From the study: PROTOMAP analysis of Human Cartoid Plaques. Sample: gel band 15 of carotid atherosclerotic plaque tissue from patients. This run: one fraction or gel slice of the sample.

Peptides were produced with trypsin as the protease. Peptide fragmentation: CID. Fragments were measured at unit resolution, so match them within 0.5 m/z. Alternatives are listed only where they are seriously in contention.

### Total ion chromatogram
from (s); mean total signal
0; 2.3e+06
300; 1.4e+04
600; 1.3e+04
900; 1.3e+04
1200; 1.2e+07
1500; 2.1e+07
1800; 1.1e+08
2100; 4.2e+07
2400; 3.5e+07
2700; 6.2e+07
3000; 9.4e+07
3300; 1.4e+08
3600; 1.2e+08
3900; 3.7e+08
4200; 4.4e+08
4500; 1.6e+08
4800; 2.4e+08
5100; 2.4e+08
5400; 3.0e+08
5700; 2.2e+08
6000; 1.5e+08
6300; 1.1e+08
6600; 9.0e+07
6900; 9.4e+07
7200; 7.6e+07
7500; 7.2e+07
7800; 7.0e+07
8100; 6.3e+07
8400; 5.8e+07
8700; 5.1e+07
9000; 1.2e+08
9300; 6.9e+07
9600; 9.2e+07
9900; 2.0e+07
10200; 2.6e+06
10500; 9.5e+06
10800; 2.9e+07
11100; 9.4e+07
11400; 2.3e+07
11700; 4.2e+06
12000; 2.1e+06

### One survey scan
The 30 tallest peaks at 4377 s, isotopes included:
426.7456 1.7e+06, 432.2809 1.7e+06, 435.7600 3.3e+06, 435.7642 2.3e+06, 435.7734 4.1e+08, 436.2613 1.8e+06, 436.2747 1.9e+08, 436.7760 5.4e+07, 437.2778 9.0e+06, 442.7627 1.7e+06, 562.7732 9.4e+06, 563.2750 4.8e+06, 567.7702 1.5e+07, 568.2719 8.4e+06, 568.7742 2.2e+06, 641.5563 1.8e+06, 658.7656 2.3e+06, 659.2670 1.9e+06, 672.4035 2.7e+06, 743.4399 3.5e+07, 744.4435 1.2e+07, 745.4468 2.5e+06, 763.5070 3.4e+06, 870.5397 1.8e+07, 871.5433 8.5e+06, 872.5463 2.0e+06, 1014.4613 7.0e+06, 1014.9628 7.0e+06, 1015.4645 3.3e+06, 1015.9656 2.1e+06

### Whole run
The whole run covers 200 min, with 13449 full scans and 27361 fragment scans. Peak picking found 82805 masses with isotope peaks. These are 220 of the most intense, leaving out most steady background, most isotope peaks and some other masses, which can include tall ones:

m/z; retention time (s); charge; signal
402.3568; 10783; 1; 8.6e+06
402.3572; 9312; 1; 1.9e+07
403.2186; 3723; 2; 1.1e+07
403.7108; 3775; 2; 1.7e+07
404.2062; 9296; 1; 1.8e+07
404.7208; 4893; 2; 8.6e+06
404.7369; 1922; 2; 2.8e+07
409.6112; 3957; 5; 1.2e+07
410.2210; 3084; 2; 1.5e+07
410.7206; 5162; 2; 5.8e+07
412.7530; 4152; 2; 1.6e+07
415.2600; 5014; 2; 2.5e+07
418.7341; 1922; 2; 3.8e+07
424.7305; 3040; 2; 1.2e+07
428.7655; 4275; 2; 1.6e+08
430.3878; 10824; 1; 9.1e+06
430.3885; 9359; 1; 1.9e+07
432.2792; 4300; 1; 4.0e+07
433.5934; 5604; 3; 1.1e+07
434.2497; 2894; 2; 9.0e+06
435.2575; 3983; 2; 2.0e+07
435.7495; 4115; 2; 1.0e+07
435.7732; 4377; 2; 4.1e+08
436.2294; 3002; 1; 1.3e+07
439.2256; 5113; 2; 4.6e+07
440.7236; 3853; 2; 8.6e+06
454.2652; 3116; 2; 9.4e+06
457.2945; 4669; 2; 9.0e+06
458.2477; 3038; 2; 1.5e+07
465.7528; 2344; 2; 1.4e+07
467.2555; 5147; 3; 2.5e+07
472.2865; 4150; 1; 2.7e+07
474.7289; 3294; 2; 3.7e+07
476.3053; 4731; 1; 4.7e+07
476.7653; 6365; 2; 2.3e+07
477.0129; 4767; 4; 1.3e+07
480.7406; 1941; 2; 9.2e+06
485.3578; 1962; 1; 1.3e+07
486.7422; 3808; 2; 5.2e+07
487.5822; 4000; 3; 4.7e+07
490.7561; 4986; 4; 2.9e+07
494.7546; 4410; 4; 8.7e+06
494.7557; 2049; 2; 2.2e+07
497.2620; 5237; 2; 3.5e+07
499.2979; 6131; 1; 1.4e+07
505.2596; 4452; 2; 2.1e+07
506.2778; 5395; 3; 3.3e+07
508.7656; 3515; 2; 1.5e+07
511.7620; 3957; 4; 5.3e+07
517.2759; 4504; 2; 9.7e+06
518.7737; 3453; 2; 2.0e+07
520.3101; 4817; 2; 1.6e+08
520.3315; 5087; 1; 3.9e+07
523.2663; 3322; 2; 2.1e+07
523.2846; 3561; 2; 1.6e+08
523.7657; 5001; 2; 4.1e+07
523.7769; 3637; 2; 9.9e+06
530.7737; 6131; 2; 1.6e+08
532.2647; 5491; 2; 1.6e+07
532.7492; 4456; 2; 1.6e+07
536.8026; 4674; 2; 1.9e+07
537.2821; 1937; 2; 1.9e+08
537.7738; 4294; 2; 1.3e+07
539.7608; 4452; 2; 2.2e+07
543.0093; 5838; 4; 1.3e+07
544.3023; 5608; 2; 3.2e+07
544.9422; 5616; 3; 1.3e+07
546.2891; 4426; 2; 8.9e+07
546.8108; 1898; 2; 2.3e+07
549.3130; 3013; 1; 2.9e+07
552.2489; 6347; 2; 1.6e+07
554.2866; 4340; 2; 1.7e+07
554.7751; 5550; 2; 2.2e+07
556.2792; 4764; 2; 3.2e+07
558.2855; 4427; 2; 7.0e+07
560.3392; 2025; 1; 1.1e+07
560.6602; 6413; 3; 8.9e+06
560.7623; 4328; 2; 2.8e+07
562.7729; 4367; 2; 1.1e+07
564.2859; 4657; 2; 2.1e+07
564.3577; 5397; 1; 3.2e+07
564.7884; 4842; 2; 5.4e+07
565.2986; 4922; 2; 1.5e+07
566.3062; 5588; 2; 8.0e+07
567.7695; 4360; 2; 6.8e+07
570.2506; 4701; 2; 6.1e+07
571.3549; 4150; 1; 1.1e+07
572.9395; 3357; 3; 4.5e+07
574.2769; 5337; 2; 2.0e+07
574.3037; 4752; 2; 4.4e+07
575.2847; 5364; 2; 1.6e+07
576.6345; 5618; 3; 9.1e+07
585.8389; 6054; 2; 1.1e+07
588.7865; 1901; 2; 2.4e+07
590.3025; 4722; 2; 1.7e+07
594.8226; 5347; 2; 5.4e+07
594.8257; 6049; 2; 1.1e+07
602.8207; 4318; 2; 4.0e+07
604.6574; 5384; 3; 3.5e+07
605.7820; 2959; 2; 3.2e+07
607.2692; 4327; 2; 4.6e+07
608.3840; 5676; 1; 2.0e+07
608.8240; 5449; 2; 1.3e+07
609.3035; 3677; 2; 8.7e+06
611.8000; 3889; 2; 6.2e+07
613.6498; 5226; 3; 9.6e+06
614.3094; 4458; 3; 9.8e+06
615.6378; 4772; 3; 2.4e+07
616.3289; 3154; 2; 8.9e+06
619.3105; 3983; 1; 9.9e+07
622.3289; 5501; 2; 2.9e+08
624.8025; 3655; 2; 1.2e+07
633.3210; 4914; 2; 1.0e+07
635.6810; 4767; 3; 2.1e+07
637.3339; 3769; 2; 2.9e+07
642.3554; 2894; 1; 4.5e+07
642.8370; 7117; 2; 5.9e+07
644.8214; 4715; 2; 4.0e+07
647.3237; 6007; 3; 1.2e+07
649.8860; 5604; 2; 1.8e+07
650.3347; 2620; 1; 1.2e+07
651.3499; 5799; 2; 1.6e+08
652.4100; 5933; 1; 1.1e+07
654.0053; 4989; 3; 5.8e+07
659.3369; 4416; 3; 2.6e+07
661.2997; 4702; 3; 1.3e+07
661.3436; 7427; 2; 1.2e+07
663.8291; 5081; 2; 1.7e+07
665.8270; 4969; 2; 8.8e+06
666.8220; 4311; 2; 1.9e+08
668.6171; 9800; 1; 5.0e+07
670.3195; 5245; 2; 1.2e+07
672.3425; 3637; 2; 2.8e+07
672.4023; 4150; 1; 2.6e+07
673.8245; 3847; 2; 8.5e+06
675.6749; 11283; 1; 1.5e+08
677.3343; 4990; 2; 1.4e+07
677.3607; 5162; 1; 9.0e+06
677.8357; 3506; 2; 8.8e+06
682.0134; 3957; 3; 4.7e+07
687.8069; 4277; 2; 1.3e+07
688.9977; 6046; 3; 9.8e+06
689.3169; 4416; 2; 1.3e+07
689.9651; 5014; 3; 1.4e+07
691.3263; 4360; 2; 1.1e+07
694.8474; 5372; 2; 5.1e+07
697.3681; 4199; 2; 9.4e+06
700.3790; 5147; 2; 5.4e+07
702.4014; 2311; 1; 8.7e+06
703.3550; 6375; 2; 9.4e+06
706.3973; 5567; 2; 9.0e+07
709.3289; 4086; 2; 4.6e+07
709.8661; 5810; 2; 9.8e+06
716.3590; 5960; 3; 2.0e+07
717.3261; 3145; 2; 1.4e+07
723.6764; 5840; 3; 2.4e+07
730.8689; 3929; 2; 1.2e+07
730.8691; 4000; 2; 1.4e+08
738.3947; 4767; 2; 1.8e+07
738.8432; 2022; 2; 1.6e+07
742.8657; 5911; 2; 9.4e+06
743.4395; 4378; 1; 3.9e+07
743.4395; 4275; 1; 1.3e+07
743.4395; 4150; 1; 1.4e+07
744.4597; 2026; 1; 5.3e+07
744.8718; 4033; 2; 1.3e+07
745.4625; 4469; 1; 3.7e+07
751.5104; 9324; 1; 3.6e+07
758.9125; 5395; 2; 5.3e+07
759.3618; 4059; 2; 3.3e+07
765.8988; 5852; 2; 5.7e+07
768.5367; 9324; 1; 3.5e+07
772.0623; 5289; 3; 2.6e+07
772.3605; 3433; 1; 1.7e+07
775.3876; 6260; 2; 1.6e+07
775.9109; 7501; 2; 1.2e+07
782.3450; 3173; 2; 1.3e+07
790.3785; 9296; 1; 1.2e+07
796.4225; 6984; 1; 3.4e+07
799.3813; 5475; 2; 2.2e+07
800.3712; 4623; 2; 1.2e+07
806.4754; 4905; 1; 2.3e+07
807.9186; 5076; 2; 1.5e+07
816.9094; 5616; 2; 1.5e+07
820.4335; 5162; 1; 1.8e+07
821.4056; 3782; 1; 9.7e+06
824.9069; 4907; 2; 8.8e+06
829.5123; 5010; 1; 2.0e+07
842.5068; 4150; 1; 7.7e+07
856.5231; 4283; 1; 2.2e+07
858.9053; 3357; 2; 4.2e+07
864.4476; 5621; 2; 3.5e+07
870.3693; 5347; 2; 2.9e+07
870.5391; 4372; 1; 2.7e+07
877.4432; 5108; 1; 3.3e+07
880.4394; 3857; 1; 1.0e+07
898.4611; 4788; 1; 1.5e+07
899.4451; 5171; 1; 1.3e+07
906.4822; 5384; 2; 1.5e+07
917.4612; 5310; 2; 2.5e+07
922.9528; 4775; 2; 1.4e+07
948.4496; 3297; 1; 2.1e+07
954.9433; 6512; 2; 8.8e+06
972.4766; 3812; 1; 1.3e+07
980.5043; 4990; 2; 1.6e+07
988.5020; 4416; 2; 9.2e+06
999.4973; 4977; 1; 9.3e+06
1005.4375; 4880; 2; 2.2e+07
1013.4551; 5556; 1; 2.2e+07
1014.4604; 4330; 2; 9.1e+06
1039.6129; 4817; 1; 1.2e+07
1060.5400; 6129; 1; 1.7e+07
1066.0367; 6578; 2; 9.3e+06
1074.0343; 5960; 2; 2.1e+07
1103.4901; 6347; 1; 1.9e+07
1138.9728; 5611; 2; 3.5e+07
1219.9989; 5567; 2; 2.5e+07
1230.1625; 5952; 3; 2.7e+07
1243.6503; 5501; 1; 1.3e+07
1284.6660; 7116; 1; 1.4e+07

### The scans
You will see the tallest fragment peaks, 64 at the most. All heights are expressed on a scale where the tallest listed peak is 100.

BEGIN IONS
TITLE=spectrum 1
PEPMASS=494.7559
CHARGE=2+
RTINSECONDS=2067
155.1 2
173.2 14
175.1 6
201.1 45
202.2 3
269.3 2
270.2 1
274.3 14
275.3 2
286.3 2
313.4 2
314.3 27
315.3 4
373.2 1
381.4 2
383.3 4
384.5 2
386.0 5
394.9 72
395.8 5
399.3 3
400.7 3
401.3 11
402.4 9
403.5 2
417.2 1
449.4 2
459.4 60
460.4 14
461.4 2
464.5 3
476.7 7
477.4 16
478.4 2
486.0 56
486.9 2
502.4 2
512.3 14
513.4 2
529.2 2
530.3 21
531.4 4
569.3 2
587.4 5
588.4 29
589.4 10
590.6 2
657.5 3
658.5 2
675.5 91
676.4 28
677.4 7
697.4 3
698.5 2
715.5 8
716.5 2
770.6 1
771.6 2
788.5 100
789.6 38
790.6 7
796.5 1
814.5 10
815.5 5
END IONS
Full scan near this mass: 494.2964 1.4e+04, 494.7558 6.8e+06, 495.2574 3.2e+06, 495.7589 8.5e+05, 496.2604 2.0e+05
Assignments:
ion	m/z
y1	175.1
y2	274.3
y3	402.4
y4	459.4
y5	588.4
y6	675.5
y7	788.5
y7(2+)	394.9
b2	201.1
b3	314.3
b4	401.3
b5	530.3
b6	587.4
b7	715.5
b8	814.5
b4-H2O	383.3
b5-H2O	512.3
b6-H2O	569.3
b7-H2O	697.4
a2	173.2
a3	286.3
a5	502.4
prec-H2O(2+)	486.0
y3 iso1	403.5
y4 iso1	460.4
b5-H2O iso1	513.4
b5 iso1	531.4
y5 iso1	589.4
y6 iso1	676.4
b7 iso1	716.5
y7 iso1	789.6
b8 iso1	815.5
Candidates, best first:
1. AELSEGQVR: 0.99
Source protein: Isoform 3 of Tropomyosin alpha-1 chain (TPM1, P09493-3) (or a close relative)

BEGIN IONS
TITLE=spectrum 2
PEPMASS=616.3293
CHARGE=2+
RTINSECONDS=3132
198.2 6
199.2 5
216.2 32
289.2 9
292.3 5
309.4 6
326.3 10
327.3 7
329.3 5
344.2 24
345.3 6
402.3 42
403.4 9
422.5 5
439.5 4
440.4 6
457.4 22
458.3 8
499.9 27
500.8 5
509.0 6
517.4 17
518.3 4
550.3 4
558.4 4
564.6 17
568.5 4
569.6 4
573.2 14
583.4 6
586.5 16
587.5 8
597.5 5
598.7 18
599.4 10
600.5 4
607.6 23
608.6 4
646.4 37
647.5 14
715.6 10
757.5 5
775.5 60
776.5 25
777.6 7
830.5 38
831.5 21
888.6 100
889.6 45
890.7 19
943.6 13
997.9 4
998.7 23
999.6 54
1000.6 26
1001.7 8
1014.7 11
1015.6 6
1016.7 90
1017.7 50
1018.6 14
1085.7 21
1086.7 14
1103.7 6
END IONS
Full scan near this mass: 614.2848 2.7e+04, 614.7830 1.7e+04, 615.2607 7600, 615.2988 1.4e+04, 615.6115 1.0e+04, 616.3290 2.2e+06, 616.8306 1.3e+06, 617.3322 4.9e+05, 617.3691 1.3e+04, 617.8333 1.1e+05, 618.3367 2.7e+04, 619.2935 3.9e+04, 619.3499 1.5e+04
Assignments:
ion	m/z
y3	289.2
y4	402.3
y5	517.4
y6	646.4
y7	775.5
y8	888.6
y9	1016.7
y9(2+)	509.0
y10(2+)	573.2
b2	216.2
b3	344.2
b4	457.4
b5	586.5
b6	715.6
b7	830.5
b8	943.6
b9	1014.7
b10	1085.7
y7-H2O	757.5
y9-H2O	998.7
y9-NH3	999.6
b2-H2O	198.2
b3-H2O	326.3
b4-H2O	439.5
b4-NH3	440.4
b5-H2O	568.5
a5	558.4
prec-H2O(2+)	607.6
y4 iso1	403.4
b4 iso1	458.3
y5 iso1	518.3
b5 iso1	587.5
y6 iso1	647.5
y7 iso1	776.5
b7 iso1	831.5
y8 iso1	889.6
y9-NH3 iso1	1000.6
b9 iso1	1015.6
y9 iso1	1017.7
b10 iso1	1086.7
Candidates, best first:
1. SKQLEEDIAAK: 0.99
Source protein: Isoform 6 of Tropomyosin alpha-1 chain (TPM1, P09493-6)

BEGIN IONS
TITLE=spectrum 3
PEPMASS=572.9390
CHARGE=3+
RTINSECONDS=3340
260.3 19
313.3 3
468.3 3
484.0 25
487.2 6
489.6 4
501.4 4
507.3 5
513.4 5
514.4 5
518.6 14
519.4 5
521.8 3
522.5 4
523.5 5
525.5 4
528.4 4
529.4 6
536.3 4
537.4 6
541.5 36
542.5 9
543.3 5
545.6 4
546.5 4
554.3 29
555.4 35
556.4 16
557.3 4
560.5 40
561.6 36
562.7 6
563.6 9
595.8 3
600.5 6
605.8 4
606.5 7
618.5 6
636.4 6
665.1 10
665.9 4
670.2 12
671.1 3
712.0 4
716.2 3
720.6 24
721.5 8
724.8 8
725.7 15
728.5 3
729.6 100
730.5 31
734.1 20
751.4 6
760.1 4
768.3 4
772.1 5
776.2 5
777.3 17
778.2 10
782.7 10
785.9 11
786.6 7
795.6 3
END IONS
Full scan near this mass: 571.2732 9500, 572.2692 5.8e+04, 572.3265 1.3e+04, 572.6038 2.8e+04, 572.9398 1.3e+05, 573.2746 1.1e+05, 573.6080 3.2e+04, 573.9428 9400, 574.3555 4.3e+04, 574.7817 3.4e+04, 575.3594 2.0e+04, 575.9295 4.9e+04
Assignments:
ion	m/z
y2	260.3
y7(2+)	484.0
y8(2+)	541.5
y10(2+)	670.2
y11(2+)	734.1
b4	507.3
b5	636.4
b6	751.4
b10(2+)	665.1
b11(2+)	729.6
b12(2+)	785.9
Candidates, best first:
1. YSQKEDRYEEEIK: 0.99
Source protein: Tropomyosin alpha-1 chain (TPM1, P09493)

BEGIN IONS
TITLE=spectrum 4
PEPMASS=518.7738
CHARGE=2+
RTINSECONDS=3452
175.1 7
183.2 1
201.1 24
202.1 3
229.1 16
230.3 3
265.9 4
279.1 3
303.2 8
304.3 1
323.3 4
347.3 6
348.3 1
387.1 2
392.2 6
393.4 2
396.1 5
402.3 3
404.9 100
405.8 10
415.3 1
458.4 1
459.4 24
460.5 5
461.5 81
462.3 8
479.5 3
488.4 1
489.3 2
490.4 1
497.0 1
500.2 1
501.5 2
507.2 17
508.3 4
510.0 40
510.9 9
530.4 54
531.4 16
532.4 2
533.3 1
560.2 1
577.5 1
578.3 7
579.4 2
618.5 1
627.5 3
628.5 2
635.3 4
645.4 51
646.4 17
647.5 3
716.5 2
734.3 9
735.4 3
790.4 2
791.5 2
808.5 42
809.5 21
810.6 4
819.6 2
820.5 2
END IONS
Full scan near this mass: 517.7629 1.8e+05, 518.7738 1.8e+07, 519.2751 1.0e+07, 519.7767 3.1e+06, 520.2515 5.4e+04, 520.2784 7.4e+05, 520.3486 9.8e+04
Assignments:
ion	m/z
y1	175.1
y2	303.2
y3	402.3
y4	459.4
y5	530.4
y5(2+)	265.9
y6	645.4
y6(2+)	323.3
y7	808.5
y7(2+)	404.9
y8(2+)	461.5
b2	229.1
b3	392.2
b4	507.2
b5	578.3
b6	635.3
b7	734.3
y7-H2O	790.4
b4-H2O	489.3
b7-H2O	716.5
a2	201.1
prec-H2O(2+)	510.0
b3 iso1	393.4
y4 iso1	460.5
b4 iso1	508.3
y5 iso1	531.4
b5 iso1	579.4
y6 iso1	646.4
b7 iso1	735.4
y7 iso1	809.5
Candidates, best first:
1. DLYDAGVKR: 0.99
Source protein: Annexin A2 (ANXA2, P07355) (or a close relative)

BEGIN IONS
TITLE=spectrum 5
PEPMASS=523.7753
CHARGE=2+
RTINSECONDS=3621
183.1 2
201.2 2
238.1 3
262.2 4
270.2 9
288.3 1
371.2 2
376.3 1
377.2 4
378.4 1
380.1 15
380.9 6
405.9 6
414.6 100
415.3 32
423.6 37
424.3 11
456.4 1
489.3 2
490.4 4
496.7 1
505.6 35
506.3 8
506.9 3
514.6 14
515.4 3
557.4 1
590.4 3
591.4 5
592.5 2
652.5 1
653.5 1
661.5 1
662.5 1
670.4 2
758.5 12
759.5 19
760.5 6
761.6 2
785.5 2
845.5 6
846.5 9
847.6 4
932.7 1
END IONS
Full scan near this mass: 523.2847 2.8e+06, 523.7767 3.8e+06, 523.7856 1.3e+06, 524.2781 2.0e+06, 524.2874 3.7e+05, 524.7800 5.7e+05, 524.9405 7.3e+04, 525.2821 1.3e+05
Assignments:
ion	m/z
y2	262.2
y3	377.2
y4	490.4
y5	591.4
y7	759.5
y7(2+)	380.1
y8	846.5
y8(2+)	423.6
b2	201.2
b6	557.4
b8	785.5
b3-H2O	270.2
prec-H2O(2+)	514.6
y3 iso1	378.4
y5 iso1	592.5
y7 iso1	760.5
y8 iso1	847.6
Candidates, best first:
1. LSSPATLN(deam)SR: 0.99
Source protein: Trypsin (P00761, Sus scrofa), a common contaminant

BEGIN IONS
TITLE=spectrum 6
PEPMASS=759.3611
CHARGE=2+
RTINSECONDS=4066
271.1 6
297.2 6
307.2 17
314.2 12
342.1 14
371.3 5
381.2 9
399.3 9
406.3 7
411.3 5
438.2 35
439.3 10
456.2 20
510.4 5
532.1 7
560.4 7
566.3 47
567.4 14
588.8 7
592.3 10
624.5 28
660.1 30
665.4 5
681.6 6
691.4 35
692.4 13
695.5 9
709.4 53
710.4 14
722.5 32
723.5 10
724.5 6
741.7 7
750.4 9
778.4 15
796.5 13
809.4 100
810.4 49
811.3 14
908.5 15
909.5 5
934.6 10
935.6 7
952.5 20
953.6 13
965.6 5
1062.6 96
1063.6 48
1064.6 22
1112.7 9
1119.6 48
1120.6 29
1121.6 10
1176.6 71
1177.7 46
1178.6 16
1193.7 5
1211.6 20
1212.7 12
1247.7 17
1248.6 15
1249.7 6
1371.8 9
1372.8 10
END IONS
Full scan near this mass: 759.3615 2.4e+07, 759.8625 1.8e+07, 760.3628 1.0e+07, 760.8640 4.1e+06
Assignments:
ion	m/z
y2	307.2
y3	406.3
y4	566.3
y5	665.4
y6	722.5
y7	809.4
y8	908.5
y9	965.6
y10	1062.6
y11	1119.6
y11(2+)	560.4
y12	1176.6
y12(2+)	588.8
y13	1247.7
y13(2+)	624.5
y14(2+)	660.1
y15(2+)	695.5
b4	271.1
b5	342.1
b6	399.3
b7	456.2
b10	709.4
b11	796.5
b13	952.5
b14	1112.7
b15	1211.6
b6-H2O	381.2
b7-H2O	438.2
b9-H2O	592.3
b10-H2O	691.4
b11-H2O	778.4
b15-H2O	1193.7
a5	314.2
a6	371.3
b16 or y15-H2O	1371.8
prec-H2O(2+)	750.4
b7-H2O iso1	439.3
y4 iso1	567.4
b10-H2O iso1	692.4
b10 iso1	710.4
y6 iso1	723.5
y7 iso1	810.4
y8 iso1	909.5
b13 iso1	953.6
y10 iso1	1063.6
y11 iso1	1120.6
y12 iso1	1177.7
b15 iso1	1212.7
y13 iso1	1248.6
Candidates, best first:
1. AGAAAGGPGVSGVC(cam)VC(cam)K: 0.99
Source protein: Insulin-like growth factor-binding protein 7 (IGFBP7, Q16270)

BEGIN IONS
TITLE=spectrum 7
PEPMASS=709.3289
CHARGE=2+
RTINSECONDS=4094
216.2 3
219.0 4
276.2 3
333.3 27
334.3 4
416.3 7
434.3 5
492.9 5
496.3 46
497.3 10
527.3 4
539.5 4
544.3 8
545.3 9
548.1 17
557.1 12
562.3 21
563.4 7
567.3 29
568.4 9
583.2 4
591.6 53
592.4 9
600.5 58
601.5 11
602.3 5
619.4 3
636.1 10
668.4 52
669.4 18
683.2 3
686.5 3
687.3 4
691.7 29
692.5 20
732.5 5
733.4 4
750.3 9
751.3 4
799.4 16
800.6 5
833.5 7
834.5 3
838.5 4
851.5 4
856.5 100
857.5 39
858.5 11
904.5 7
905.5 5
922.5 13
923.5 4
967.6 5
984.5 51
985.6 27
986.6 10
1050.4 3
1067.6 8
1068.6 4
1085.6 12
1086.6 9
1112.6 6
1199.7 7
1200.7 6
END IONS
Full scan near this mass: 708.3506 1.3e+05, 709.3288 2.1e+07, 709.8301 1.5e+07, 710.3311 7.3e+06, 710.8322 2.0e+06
Assignments:
ion	m/z
y2	276.2
y3	333.3
y4	496.3
y5	567.3
y6	668.4
y7	799.4
y8	856.5
y9	984.5
y9(2+)	492.9
y10	1112.6
y10(2+)	557.1
y11	1199.7
y11(2+)	600.5
y12(2+)	636.1
b2	219.0
b4	434.3
b5	562.3
b6	619.4
b7	750.3
b8	851.5
b9	922.5
b10	1085.6
y8-H2O	838.5
y9-NH3	967.6
y11-H2O(2+)	591.6
b4-H2O	416.3
b5-H2O	544.3
b5-NH3	545.3
b7-H2O	732.5
b8-H2O	833.5
b9-H2O	904.5
b10-H2O	1067.6
y4 iso1	497.3
b5 iso1	563.4
y5 iso1	568.4
y6 iso1	669.4
b7 iso1	751.3
y7 iso1	800.6
y8 iso1	857.5
b9 iso1	923.5
y9 iso1	985.6
b10 iso1	1086.6
y11 iso1	1200.7
Candidates, best first:
1. FASQQGMTAYGTR: 0.99
Source protein: Calponin-1 (CNN1, P51911)

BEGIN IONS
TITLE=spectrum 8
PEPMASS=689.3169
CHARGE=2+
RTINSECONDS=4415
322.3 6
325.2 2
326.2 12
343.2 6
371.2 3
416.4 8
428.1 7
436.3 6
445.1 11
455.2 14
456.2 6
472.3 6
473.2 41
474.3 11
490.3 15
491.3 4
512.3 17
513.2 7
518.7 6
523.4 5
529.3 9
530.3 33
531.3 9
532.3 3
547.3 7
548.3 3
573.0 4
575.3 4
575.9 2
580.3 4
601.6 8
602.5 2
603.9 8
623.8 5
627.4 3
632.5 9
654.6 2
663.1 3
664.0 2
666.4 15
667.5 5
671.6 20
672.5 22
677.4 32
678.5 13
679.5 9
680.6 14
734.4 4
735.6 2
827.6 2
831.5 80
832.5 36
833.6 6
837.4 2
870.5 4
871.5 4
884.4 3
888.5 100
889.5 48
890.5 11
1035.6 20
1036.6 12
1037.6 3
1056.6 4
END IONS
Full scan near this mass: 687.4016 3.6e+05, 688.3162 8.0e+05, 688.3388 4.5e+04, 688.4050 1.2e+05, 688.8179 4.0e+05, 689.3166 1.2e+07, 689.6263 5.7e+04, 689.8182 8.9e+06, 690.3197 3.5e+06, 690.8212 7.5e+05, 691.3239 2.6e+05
Assignments:
ion	m/z
y2	322.3
y3	436.3
y4	523.4
y5	580.3
y6	677.4
y7	734.4
y8	831.5
y8(2+)	416.4
y9	888.5
y10	1035.6
y11(2+)	575.3
y12(2+)	603.9
y13(2+)	632.5
b5	343.2
b6	490.3
b7	547.3
b13	1056.6
y9-H2O	870.5
y9-NH3	871.5
b5-H2O	325.2
b5-NH3	326.2
b6-H2O	472.3
b6-NH3	473.2
b7-H2O	529.3
b7-NH3	530.3
b8-NH3	627.4
b11-H2O	837.4
prec-H2O(2+)	680.6
b6-NH3 iso1	474.3
b6 iso1	491.3
b7-NH3 iso1	531.3
b7 iso1	548.3
y6 iso1	678.5
y7 iso1	735.6
y8 iso1	832.5
y9 iso1	889.5
y10 iso1	1036.6
Candidates, best first:
1. GGGGNFGPGPGSNFR: 0.99
Source protein: Heterogeneous nuclear ribonucleoproteins A2/B1 (HNRNPA2B1, P22626)

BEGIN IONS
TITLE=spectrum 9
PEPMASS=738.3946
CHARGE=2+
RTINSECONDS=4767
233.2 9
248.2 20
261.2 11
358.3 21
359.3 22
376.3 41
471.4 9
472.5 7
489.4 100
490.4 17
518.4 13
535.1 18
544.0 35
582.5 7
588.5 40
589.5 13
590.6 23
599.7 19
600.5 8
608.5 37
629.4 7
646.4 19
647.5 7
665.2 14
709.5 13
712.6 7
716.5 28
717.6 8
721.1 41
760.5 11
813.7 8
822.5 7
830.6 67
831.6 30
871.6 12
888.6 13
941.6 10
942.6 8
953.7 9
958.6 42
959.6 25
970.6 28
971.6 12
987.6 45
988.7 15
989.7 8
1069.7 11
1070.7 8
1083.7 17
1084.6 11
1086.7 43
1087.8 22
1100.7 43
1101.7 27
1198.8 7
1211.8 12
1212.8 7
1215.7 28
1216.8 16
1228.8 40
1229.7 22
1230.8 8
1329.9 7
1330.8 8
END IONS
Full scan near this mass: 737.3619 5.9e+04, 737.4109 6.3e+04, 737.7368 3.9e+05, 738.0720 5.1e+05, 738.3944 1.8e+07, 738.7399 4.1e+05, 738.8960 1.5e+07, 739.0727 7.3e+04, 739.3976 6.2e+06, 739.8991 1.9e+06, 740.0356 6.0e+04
Assignments:
ion	m/z
y2	248.2
y3	376.3
y4	489.4
y5	588.5
y6	716.5
y7	830.6
y8	958.6
y9	1086.7
y9(2+)	544.0
y10	1215.7
y10(2+)	608.5
y11(2+)	665.2
b2	261.2
b4	518.4
b5	646.4
b6	760.5
b7	888.6
b8	987.6
b9	1100.7
b10	1228.8
b11	1329.9
y3-H2O	358.3
y3-NH3	359.3
y4-H2O	471.4
y8-NH3	941.6
y9-NH3	1069.7
y10-NH3	1198.8
b5-NH3	629.4
b7-NH3	871.6
b8-NH3	970.6
b9-NH3	1083.7
b10-NH3	1211.8
a2	233.2
y4 iso1	490.4
y5 iso1	589.5
b5 iso1	647.5
y6 iso1	717.6
y7 iso1	831.6
y8 iso1	959.6
b8-NH3 iso1	971.6
b8 iso1	988.7
y9-NH3 iso1	1070.7
b9-NH3 iso1	1084.6
y9 iso1	1087.8
b9 iso1	1101.7
b10-NH3 iso1	1212.8
y10 iso1	1216.8
b10 iso1	1229.7
Candidates, best first:
1. FLEQQNQVLQTK: 0.99
Source protein: Keratin, type II cytoskeletal 1 (KRT1, P04264) (or a close relative), a common contaminant

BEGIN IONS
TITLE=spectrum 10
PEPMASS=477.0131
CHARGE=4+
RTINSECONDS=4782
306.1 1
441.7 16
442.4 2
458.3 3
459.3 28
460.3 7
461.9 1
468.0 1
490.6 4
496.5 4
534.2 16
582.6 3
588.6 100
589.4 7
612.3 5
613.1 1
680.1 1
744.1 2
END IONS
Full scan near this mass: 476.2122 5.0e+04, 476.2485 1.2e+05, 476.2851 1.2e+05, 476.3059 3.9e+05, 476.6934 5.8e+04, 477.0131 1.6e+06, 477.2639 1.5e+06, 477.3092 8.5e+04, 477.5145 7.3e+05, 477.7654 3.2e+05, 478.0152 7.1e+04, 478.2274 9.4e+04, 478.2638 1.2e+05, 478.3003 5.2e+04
Assignments:
ion	m/z
y13(2+)	744.1
y13(3+)	496.5
y14(3+)	534.2
y15(3+)	588.6
y16(3+)	612.3
b3	306.1
Candidates, best first:
1. AAYLQETGKPLDETLKK: 0.90
Source protein: Annexin A1 (ANXA1, P04083)

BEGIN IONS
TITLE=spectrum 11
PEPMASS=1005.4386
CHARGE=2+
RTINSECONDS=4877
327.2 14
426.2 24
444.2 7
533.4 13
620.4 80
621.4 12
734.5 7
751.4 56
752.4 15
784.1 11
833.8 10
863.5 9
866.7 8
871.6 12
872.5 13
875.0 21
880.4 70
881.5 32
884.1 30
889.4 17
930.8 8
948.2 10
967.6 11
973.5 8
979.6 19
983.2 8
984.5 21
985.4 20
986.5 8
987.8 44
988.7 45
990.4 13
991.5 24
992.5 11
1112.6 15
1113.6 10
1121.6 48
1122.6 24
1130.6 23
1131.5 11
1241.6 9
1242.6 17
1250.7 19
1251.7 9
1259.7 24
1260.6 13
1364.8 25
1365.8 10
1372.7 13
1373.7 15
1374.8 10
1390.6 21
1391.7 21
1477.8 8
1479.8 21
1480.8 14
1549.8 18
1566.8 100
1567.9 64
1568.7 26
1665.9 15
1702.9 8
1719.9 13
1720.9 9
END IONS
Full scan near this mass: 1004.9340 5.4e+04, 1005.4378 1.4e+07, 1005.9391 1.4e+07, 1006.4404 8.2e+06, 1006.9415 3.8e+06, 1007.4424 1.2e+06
Assignments:
ion	m/z
y5	533.4
y6	620.4
y7	751.4
y8	880.4
y10	1121.6
y11	1250.7
y12	1364.8
y13	1479.8
y14	1566.8
y14(2+)	784.1
y15	1665.9
y15(2+)	833.8
y16(2+)	884.1
y17(2+)	948.2
b4	444.2
b8	889.4
b10	1130.6
b11	1259.7
b12	1390.6
b13	1477.8
b15	1719.9
y7-NH3	734.5
y8-NH3	863.5
y16-H2O(2+)	875.0
b3-H2O	327.2
b4-H2O	426.2
b8-H2O	871.6
b8-NH3	872.5
b9-H2O	984.5
b10-H2O	1112.6
b11-H2O	1241.6
b11-NH3	1242.6
b12-H2O	1372.7
b12-NH3	1373.7
y6 iso1	621.4
y7 iso1	752.4
y8 iso1	881.5
y10 iso1	1122.6
b10 iso1	1131.5
y11 iso1	1251.7
b11 iso1	1260.6
y12 iso1	1365.8
b12-NH3 iso1	1374.8
b12 iso1	1391.7
y13 iso1	1480.8
y14 iso1	1567.9
b15 iso1	1720.9
Candidates, best first:
1. DQTVSDNELQEMSNQGSK: 0.99
Source protein: Clusterin (CLU, P10909)

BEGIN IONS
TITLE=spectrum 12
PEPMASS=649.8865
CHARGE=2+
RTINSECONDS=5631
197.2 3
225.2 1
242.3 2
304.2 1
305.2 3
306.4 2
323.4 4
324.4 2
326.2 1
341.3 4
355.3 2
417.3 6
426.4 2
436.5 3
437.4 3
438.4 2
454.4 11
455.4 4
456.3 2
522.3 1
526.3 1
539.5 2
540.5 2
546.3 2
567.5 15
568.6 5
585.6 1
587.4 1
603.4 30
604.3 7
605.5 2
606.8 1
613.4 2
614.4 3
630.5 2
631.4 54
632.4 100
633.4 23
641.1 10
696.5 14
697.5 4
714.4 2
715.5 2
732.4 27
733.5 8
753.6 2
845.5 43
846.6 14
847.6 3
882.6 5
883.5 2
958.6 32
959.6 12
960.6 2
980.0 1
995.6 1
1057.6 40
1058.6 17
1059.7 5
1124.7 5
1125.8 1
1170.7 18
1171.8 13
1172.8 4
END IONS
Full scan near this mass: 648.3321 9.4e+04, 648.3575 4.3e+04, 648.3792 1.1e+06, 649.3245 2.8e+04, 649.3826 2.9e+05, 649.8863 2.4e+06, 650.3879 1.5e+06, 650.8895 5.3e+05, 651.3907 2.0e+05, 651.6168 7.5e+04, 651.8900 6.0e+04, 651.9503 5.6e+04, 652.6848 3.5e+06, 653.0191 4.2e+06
Assignments:
ion	m/z
y2	304.2
y3	417.3
y4	546.3
y5	603.4
y6	732.4
y7	845.5
y8	958.6
y9	1057.6
y10	1170.7
b2	242.3
b3	341.3
b4	454.4
b5	567.5
b6	696.5
b8	882.6
b10	1124.7
y6-H2O	714.4
b2-NH3	225.2
b3-H2O	323.4
b4-H2O	436.5
a4	426.4
prec-H2O(2+)	641.1
b4 iso1	455.4
b5 iso1	568.6
y5 iso1	604.3
b6 iso1	697.5
y6 iso1	733.5
y7 iso1	846.6
b8 iso1	883.5
y8 iso1	959.6
y9 iso1	1058.6
b10 iso1	1125.8
y10 iso1	1171.8
Candidates, best first:
1. KLVILEGELER: 0.99
Source protein: Isoform 2 of Tropomyosin beta chain (TPM2, P07951-2) (or a close relative)

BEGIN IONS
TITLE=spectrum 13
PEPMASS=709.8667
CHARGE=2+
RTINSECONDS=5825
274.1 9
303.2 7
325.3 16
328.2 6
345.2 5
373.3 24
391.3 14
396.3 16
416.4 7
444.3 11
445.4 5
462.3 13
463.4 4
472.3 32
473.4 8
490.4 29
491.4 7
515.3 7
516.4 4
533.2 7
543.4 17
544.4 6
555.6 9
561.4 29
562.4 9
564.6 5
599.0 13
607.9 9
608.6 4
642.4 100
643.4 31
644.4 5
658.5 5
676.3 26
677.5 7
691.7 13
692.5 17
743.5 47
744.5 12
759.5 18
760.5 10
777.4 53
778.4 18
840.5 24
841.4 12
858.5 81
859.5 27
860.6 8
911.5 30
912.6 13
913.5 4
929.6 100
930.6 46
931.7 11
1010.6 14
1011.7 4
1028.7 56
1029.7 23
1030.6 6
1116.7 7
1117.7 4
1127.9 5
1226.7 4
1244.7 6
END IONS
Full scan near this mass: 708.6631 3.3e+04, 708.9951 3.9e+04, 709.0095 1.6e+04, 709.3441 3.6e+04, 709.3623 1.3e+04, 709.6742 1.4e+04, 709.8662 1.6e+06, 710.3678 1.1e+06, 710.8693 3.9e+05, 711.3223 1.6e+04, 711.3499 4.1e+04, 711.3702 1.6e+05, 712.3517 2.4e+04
Assignments:
ion	m/z
y2	303.2
y3	416.4
y5	642.4
y6	743.5
y7	858.5
y8	929.6
y9	1028.7
y10(2+)	564.6
y11(2+)	607.9
b4	391.3
b5	490.4
b6	561.4
b7	676.3
b8	777.4
b11	1116.7
b12	1244.7
y7-H2O	840.5
y8-H2O	911.5
y9-H2O	1010.6
y11-H2O(2+)	599.0
b3-H2O	274.1
b4-H2O	373.3
b5-H2O	472.3
b6-H2O	543.4
b7-H2O	658.5
b8-H2O	759.5
b12-H2O	1226.7
a5	462.3
b5-H2O iso1	473.4
b5 iso1	491.4
b6-H2O iso1	544.4
b6 iso1	562.4
y5 iso1	643.4
b7 iso1	677.5
y6 iso1	744.5
b8-H2O iso1	760.5
b8 iso1	778.4
y7 iso1	859.5
y8-H2O iso1	912.6
y8 iso1	930.6
y9-H2O iso1	1011.7
y9 iso1	1029.7
b11 iso1	1117.7
Candidates, best first:
1. GFSVVADTPELQR: 0.99
Source protein: LIM and SH3 domain protein 1 (LASP1, Q14847)

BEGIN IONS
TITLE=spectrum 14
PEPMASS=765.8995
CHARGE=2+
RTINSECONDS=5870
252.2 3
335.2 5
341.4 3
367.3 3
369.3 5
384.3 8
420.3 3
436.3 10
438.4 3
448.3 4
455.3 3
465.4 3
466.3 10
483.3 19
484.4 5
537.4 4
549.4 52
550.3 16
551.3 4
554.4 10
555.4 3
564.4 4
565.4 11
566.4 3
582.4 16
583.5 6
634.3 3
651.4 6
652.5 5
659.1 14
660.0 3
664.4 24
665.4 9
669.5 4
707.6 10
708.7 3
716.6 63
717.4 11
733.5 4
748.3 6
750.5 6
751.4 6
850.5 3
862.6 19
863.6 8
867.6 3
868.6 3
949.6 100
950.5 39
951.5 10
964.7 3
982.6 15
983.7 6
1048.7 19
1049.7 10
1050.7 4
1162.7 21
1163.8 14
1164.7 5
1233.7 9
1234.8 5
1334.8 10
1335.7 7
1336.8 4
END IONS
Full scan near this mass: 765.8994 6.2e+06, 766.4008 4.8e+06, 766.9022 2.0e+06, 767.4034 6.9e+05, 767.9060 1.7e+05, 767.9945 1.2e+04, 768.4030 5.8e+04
Assignments:
ion	m/z
y2	335.2
y3	436.3
y4	549.4
y5	664.4
y7	862.6
y8	949.6
y9	1048.7
y10	1162.7
y11	1233.7
y12	1334.8
y13(2+)	716.6
b4	369.3
b5	483.3
b6	582.4
b7	669.5
b9	867.6
b10	982.6
y12-H2O(2+)	659.1
y13-H2O(2+)	707.6
b5-H2O	465.4
b5-NH3	466.3
b6-H2O	564.4
b6-NH3	565.4
b7-H2O	651.4
b8-H2O	750.5
b8-NH3	751.4
b9-NH3	850.5
b10-H2O	964.7
a4	341.4
a5	455.3
a6	554.4
b5 iso1	484.4
y4 iso1	550.3
b6-NH3 iso1	566.4
b6 iso1	583.5
y5 iso1	665.4
y7 iso1	863.6
y8 iso1	950.5
b10 iso1	983.7
y9 iso1	1049.7
y10 iso1	1163.8
y11 iso1	1234.8
y12 iso1	1335.7
Candidates, best first:
1. VPTANVSVVDLTC(cam)R: 0.99
Source protein: Glyceraldehyde-3-phosphate dehydrogenase (GAPDH, P04406)

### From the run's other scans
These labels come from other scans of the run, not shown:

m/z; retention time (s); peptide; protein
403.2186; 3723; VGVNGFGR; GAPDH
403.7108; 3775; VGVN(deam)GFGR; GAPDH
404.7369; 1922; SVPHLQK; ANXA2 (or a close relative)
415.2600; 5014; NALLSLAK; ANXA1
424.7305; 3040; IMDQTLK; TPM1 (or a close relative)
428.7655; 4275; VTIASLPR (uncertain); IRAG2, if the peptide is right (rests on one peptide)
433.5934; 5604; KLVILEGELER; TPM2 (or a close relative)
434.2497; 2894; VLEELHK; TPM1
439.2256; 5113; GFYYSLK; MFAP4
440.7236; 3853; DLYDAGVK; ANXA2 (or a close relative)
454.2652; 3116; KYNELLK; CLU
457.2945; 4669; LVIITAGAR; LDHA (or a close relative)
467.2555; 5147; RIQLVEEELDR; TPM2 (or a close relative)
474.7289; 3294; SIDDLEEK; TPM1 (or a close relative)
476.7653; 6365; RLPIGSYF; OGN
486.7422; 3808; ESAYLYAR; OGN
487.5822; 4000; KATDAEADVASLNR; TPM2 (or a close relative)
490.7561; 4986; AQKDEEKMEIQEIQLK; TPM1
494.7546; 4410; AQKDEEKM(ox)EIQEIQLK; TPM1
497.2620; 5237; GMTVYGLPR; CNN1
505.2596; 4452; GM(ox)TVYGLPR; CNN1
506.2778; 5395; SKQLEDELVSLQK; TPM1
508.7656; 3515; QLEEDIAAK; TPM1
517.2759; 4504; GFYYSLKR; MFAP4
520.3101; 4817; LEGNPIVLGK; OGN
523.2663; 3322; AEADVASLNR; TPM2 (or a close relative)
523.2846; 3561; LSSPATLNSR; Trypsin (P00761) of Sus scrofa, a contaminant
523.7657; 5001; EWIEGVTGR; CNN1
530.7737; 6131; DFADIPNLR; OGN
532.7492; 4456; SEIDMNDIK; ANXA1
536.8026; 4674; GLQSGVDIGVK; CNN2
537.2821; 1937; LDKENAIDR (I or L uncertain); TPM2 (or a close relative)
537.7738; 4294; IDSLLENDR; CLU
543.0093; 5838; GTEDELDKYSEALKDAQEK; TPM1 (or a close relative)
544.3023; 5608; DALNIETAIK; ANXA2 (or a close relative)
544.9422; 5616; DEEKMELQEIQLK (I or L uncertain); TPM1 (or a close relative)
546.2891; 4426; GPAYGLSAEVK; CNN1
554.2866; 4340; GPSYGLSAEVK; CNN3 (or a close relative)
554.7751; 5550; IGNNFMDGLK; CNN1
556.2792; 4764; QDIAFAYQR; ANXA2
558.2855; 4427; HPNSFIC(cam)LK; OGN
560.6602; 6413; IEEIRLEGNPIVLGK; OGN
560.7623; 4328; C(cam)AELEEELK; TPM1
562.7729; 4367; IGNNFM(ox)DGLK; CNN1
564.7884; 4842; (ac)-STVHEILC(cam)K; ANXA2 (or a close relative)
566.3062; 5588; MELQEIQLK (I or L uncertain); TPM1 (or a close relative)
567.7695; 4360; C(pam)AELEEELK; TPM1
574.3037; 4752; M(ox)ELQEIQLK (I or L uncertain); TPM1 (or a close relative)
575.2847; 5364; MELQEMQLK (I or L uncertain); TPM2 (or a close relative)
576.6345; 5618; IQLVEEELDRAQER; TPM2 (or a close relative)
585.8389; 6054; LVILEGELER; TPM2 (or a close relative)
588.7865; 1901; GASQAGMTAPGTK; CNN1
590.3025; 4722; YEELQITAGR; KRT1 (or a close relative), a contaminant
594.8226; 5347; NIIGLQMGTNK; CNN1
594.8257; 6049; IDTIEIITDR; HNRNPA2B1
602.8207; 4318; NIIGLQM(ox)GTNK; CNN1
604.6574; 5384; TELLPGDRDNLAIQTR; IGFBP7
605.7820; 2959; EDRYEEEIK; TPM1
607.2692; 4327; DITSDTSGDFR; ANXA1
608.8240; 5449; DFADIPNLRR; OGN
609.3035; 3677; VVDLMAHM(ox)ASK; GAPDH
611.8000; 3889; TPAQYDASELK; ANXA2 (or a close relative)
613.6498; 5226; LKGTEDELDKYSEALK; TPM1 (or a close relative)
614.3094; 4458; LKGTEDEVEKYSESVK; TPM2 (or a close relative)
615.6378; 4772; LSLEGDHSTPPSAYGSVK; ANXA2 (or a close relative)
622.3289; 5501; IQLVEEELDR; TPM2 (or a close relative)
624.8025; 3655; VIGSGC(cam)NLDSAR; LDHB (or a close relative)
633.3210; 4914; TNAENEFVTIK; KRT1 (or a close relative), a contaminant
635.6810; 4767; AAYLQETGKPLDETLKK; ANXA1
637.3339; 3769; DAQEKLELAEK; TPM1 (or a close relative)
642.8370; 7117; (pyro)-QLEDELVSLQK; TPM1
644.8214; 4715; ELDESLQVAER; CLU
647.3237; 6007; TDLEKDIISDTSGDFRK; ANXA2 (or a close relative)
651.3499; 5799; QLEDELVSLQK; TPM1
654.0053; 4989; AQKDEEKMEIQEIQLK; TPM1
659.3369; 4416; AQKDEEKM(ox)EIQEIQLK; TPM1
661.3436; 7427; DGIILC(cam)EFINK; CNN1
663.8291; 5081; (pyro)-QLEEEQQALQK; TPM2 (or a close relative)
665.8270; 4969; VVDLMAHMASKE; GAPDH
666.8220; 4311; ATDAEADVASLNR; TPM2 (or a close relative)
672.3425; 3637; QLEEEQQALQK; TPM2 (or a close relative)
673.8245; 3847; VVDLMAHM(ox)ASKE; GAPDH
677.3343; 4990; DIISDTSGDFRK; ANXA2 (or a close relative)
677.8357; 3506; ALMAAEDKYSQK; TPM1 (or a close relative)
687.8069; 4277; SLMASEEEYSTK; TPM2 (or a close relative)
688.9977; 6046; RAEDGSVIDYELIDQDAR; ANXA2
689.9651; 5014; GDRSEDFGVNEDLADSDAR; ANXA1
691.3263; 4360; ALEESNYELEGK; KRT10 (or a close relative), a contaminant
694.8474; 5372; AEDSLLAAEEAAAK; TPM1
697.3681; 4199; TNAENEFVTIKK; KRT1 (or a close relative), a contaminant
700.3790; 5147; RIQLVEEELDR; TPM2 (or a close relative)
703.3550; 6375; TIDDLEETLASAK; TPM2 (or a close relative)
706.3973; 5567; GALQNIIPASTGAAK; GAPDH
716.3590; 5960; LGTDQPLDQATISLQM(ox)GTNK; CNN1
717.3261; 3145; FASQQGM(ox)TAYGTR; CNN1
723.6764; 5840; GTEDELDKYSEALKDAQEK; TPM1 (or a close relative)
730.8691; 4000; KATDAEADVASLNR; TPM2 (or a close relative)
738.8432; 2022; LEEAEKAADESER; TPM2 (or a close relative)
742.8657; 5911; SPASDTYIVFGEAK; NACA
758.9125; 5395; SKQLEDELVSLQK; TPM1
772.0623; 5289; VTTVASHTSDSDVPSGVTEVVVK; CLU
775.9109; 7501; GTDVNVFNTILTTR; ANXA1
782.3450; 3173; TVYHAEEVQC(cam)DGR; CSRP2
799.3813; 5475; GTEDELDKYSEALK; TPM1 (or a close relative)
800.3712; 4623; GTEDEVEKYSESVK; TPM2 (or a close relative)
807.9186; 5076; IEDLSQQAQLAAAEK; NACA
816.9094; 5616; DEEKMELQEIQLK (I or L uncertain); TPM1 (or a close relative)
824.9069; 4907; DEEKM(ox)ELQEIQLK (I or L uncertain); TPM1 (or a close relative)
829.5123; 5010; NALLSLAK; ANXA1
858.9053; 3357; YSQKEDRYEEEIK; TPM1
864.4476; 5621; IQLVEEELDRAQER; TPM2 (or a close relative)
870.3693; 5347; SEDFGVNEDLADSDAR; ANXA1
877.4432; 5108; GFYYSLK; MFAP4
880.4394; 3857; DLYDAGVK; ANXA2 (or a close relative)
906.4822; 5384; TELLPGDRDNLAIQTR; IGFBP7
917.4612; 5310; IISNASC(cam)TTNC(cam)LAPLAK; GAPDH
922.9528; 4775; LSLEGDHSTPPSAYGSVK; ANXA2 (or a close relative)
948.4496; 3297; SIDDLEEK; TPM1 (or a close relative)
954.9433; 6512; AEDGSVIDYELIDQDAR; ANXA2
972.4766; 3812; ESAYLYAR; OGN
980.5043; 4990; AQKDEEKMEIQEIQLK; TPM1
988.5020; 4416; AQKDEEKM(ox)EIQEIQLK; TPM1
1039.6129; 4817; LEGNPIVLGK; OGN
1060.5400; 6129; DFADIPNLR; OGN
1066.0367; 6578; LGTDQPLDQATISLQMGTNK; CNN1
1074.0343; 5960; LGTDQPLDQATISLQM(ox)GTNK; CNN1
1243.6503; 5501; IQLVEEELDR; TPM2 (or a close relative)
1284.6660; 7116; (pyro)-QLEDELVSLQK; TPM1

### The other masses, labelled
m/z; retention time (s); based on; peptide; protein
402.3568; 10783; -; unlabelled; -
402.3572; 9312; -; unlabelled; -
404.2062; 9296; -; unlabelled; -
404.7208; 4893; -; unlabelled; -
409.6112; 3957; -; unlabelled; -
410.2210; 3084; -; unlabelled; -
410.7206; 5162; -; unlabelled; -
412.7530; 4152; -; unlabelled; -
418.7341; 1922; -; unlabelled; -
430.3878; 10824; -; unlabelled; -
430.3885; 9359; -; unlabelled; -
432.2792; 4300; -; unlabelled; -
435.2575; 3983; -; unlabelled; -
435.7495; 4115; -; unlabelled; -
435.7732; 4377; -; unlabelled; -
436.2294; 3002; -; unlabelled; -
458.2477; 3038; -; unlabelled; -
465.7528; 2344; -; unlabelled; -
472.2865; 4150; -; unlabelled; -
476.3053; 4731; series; probably an ethoxylated polymer, one of a series with steps of C2H4O; -
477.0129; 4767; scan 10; AAYLQETGKPLDETLKK; ANXA1
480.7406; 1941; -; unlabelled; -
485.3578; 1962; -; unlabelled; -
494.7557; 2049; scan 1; AELSEGQVR; TPM1 (or a close relative)
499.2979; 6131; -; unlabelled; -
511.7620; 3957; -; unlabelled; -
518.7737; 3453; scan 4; DLYDAGVKR; ANXA2 (or a close relative)
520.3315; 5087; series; probably an ethoxylated polymer, one of a series with steps of C2H4O; -
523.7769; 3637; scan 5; LSSPATLN(deam)SR; Trypsin (P00761) of Sus scrofa, a contaminant
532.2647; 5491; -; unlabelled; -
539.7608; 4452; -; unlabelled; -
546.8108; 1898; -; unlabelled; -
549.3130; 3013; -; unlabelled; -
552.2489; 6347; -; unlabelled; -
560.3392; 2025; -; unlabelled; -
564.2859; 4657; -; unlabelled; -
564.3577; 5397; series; probably an ethoxylated polymer, one of a series with steps of C2H4O; -
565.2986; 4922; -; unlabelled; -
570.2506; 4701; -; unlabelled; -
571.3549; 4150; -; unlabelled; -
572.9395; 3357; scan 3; YSQKEDRYEEEIK; TPM1
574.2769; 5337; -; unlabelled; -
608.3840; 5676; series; probably an ethoxylated polymer, one of a series with steps of C2H4O; -
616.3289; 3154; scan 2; SKQLEEDIAAK; TPM1
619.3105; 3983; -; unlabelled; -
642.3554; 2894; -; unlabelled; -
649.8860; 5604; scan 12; KLVILEGELER; TPM2 (or a close relative)
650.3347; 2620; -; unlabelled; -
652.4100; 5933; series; probably an ethoxylated polymer, one of a series with steps of C2H4O; -
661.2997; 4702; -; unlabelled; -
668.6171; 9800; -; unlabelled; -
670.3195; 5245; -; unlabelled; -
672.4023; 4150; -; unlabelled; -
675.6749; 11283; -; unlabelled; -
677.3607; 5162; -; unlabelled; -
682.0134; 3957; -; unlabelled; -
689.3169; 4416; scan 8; GGGGNFGPGPGSNFR; HNRNPA2B1
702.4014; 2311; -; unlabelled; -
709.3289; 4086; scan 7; FASQQGMTAYGTR; CNN1
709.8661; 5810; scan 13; GFSVVADTPELQR; LASP1
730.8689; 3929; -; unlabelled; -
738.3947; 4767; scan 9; FLEQQNQVLQTK; KRT1 (or a close relative), a contaminant
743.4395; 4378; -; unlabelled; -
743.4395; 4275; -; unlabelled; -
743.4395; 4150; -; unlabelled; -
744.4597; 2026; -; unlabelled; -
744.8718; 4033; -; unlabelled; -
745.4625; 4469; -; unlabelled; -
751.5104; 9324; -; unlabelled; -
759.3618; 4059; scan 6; AGAAAGGPGVSGVC(cam)VC(cam)K; IGFBP7
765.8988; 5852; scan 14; VPTANVSVVDLTC(cam)R; GAPDH
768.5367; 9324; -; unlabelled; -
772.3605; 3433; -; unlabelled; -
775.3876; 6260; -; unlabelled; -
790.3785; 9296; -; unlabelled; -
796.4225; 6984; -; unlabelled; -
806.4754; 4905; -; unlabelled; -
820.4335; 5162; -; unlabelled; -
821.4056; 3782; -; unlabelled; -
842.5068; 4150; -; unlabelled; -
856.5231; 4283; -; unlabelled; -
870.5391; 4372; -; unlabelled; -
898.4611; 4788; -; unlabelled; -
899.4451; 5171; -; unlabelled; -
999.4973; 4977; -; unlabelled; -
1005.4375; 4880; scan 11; DQTVSDNELQEMSNQGSK; CLU
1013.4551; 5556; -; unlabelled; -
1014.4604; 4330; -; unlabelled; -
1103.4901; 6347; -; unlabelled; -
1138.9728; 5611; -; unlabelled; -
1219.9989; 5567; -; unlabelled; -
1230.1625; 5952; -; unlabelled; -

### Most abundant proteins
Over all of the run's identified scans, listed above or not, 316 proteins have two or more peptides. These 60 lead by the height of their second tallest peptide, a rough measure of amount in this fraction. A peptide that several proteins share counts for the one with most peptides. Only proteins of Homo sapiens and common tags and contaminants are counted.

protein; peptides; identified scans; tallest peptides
Isoform 2 of Tropomyosin beta chain (TPM2, P07951-2) (or a close relative); 47; 559; 2.9e+08 1.9e+08 1.9e+08
Mimecan (OGN, P20774); 16; 72; 1.6e+08 1.6e+08 7.0e+07
Trypsin (P00761, Sus scrofa), a common contaminant; 15; 71; 3.4e+08 1.6e+08 2.2e+06
Tropomyosin alpha-1 chain (TPM1, P09493); 38; 542; 1.6e+08 8.2e+07 8.1e+07
Annexin A2 (ANXA2, P07355); 34; 229; 7.5e+07 6.2e+07 5.4e+07
Glyceraldehyde-3-phosphate dehydrogenase (GAPDH, P04406); 18; 170; 9.0e+07 5.7e+07 2.5e+07
Calponin-1 (CNN1, P51911); 24; 165; 8.9e+07 5.4e+07 4.6e+07
Annexin A1 (ANXA1, P04083); 32; 189; 7.2e+07 4.6e+07 2.9e+07
Insulin-like growth factor-binding protein 7 (IGFBP7, Q16270); 16; 147; 3.5e+07 3.3e+07 8.2e+06
Clusterin (CLU, P10909); 25; 172; 4.0e+07 2.8e+07 2.6e+07
Isoform 3 of Tropomyosin alpha-1 chain (TPM1, P09493-3) (or a close relative); 16; 123; 3.7e+07 2.2e+07 1.2e+07
Keratin, type II cytoskeletal 1 (KRT1, P04264), a common contaminant; 42; 210; 1.8e+07 1.7e+07 1.0e+07
Isoform 6 of Tropomyosin alpha-1 chain (TPM1, P09493-6); 7; 39; 5.1e+07 1.5e+07 9.0e+06
Heterogeneous nuclear ribonucleoproteins A2/B1 (HNRNPA2B1, P22626); 16; 103; 1.3e+07 1.1e+07 6.4e+06
Microfibril-associated glycoprotein 4 (MFAP4, P55083); 11; 20; 4.6e+07 9.7e+06 1.2e+06
Nascent polypeptide-associated complex subunit alpha (NACA, Q13765); 5; 29; 1.5e+07 9.4e+06 4.4e+06
Apolipoprotein E (APOE, P02649); 23; 96; 9.4e+06 7.2e+06 6.5e+06
L-lactate dehydrogenase A chain (LDHA, P00338); 14; 42; 9.0e+06 7.1e+06 6.5e+06
Keratin, type I cytoskeletal 10 (KRT10, P13645), a common contaminant; 34; 87; 1.1e+07 6.8e+06 4.3e+06
Biglycan (BGN, P21810); 13; 30; 7.4e+06 6.7e+06 6.4e+06
L-lactate dehydrogenase B chain (LDHB, P07195); 14; 29; 1.2e+07 5.9e+06 5.5e+06
Actin, aortic smooth muscle (ACTA2, P62736) (or a close relative); 12; 84; 8.4e+06 5.8e+06 2.9e+06
Calponin-2 (CNN2, Q99439); 12; 89; 1.9e+07 5.3e+06 4.8e+06
Malate dehydrogenase, cytoplasmic (MDH1, P40925); 11; 30; 8.0e+06 5.0e+06 3.9e+06
Vitronectin (VTN, P04004); 14; 34; 5.5e+06 4.7e+06 2.0e+06
Keratin, type I cytoskeletal 9 (KRT9, P35527), a common contaminant; 20; 75; 5.3e+06 3.9e+06 3.0e+06
Malate dehydrogenase, mitochondrial (MDH2, P40926); 13; 45; 4.3e+06 3.7e+06 3.2e+06
Isoform 2 of Tropomyosin alpha-4 chain (TPM4, P67936-2); 13; 46; 4.0e+06 3.6e+06 3.1e+06
LIM and SH3 domain protein 1 (LASP1, Q14847); 19; 100; 9.8e+06 3.3e+06 2.6e+06
F-actin-capping protein subunit alpha-2 (CAPZA2, P47755); 9; 34; 6.4e+06 3.2e+06 2.2e+06
Myosin light polypeptide 6 (MYL6, P60660); 8; 24; 6.0e+06 2.8e+06 2.8e+06
Actin, cytoplasmic 2 (ACTG1, P63261); 4; 13; 4.1e+06 2.6e+06 1.9e+06
Elongation factor 1-delta (EEF1D, P29692); 11; 23; 3.5e+06 2.5e+06 1.3e+06
Caldesmon (CALD1, Q05682); 26; 73; 5.1e+06 2.4e+06 2.3e+06
Charged multivesicular body protein 4b (CHMP4B, Q9H444); 5; 24; 3.9e+06 2.4e+06 1.7e+06
Keratin, type II cytoskeletal 2 epidermal (KRT2, P35908), a common contaminant; 25; 67; 2.6e+06 2.3e+06 2.3e+06
Albumin (ALB, P02768); 27; 66; 2.7e+06 2.2e+06 1.7e+06
Heterogeneous nuclear ribonucleoprotein H3 (HNRNPH3, P31942); 4; 15; 2.6e+06 2.2e+06 7.9e+05
Serum amyloid P-component (APCS, P02743); 5; 8; 4.8e+06 2.2e+06 1.8e+06
Caveolae-associated protein 1 (CAVIN1, Q6NZI2); 12; 43; 2.0e+06 1.9e+06 1.5e+06
Secreted frizzled-related protein 3 (FRZB, Q92765); 5; 8; 1.9e+06 1.8e+06 1.1e+06
Somatomedin-B and thrombospondin type-1 domain-containing protein (SBSPON, Q8IVN8); 5; 31; 5.7e+06 1.7e+06 1.4e+06
Caveolae-associated protein 3 (CAVIN3, Q969G5); 9; 30; 1.8e+06 1.7e+06 9.6e+05
Thrombospondin-1 (THBS1, P07996); 13; 25; 1.8e+06 1.6e+06 1.1e+06
Lumican (LUM, P51884); 5; 10; 2.1e+06 1.6e+06 9.2e+05
Actin-related protein 2/3 complex subunit 1B (ARPC1B, O15143); 5; 9; 1.8e+06 1.6e+06 3.9e+05
PDZ and LIM domain protein 1 (PDLIM1, O00151); 11; 25; 3.3e+06 1.5e+06 1.5e+06
Versican core protein (VCAN, P13611); 11; 20; 1.9e+06 1.5e+06 1.2e+06
Immunoglobulin gamma-1 heavy chain (P0DOX5) (or a close relative); 7; 20; 1.8e+06 1.5e+06 1.5e+06
Fibrinogen alpha chain (FGA, P02671); 22; 55; 3.1e+06 1.4e+06 1.3e+06
Heterogeneous nuclear ribonucleoprotein A1 (HNRNPA1, P09651); 8; 32; 1.6e+06 1.4e+06 1.0e+06
Cathepsin Z (CTSZ, Q9UBR2); 4; 8; 1.8e+06 1.4e+06 3.7e+05
Calponin-3 (CNN3, Q15417); 8; 24; 1.7e+07 1.3e+06 4.6e+05
Isoform 2 of PDZ and LIM domain protein 3 (PDLIM3, Q53GG5-2) (or a close relative); 13; 46; 3.8e+06 1.2e+06 1.0e+06
Keratin, type I cytoskeletal 14 (KRT14, P02533), a common contaminant; 18; 31; 1.4e+06 1.2e+06 5.4e+05
Guanine nucleotide-binding protein G(I)/G(S)/G(T) subunit beta-1 (GNB1, P62873); 9; 28; 1.8e+06 1.2e+06 6.9e+05
Putative ribosomal protein uL10-like (RPLP0P6, Q8NHW5) (or a close relative); 7; 19; 2.7e+06 1.2e+06 1.1e+06
NADH-cytochrome b5 reductase 3 (CYB5R3, P00387); 7; 18; 2.6e+06 1.1e+06 3.2e+05
F-actin-capping protein subunit alpha-1 (CAPZA1, P52907); 6; 12; 3.0e+06 1.1e+06 2.5e+05
Keratin, type II cytoskeletal 5 (KRT5, P13647), a common contaminant; 22; 42; 1.4e+06 1.0e+06 6.3e+05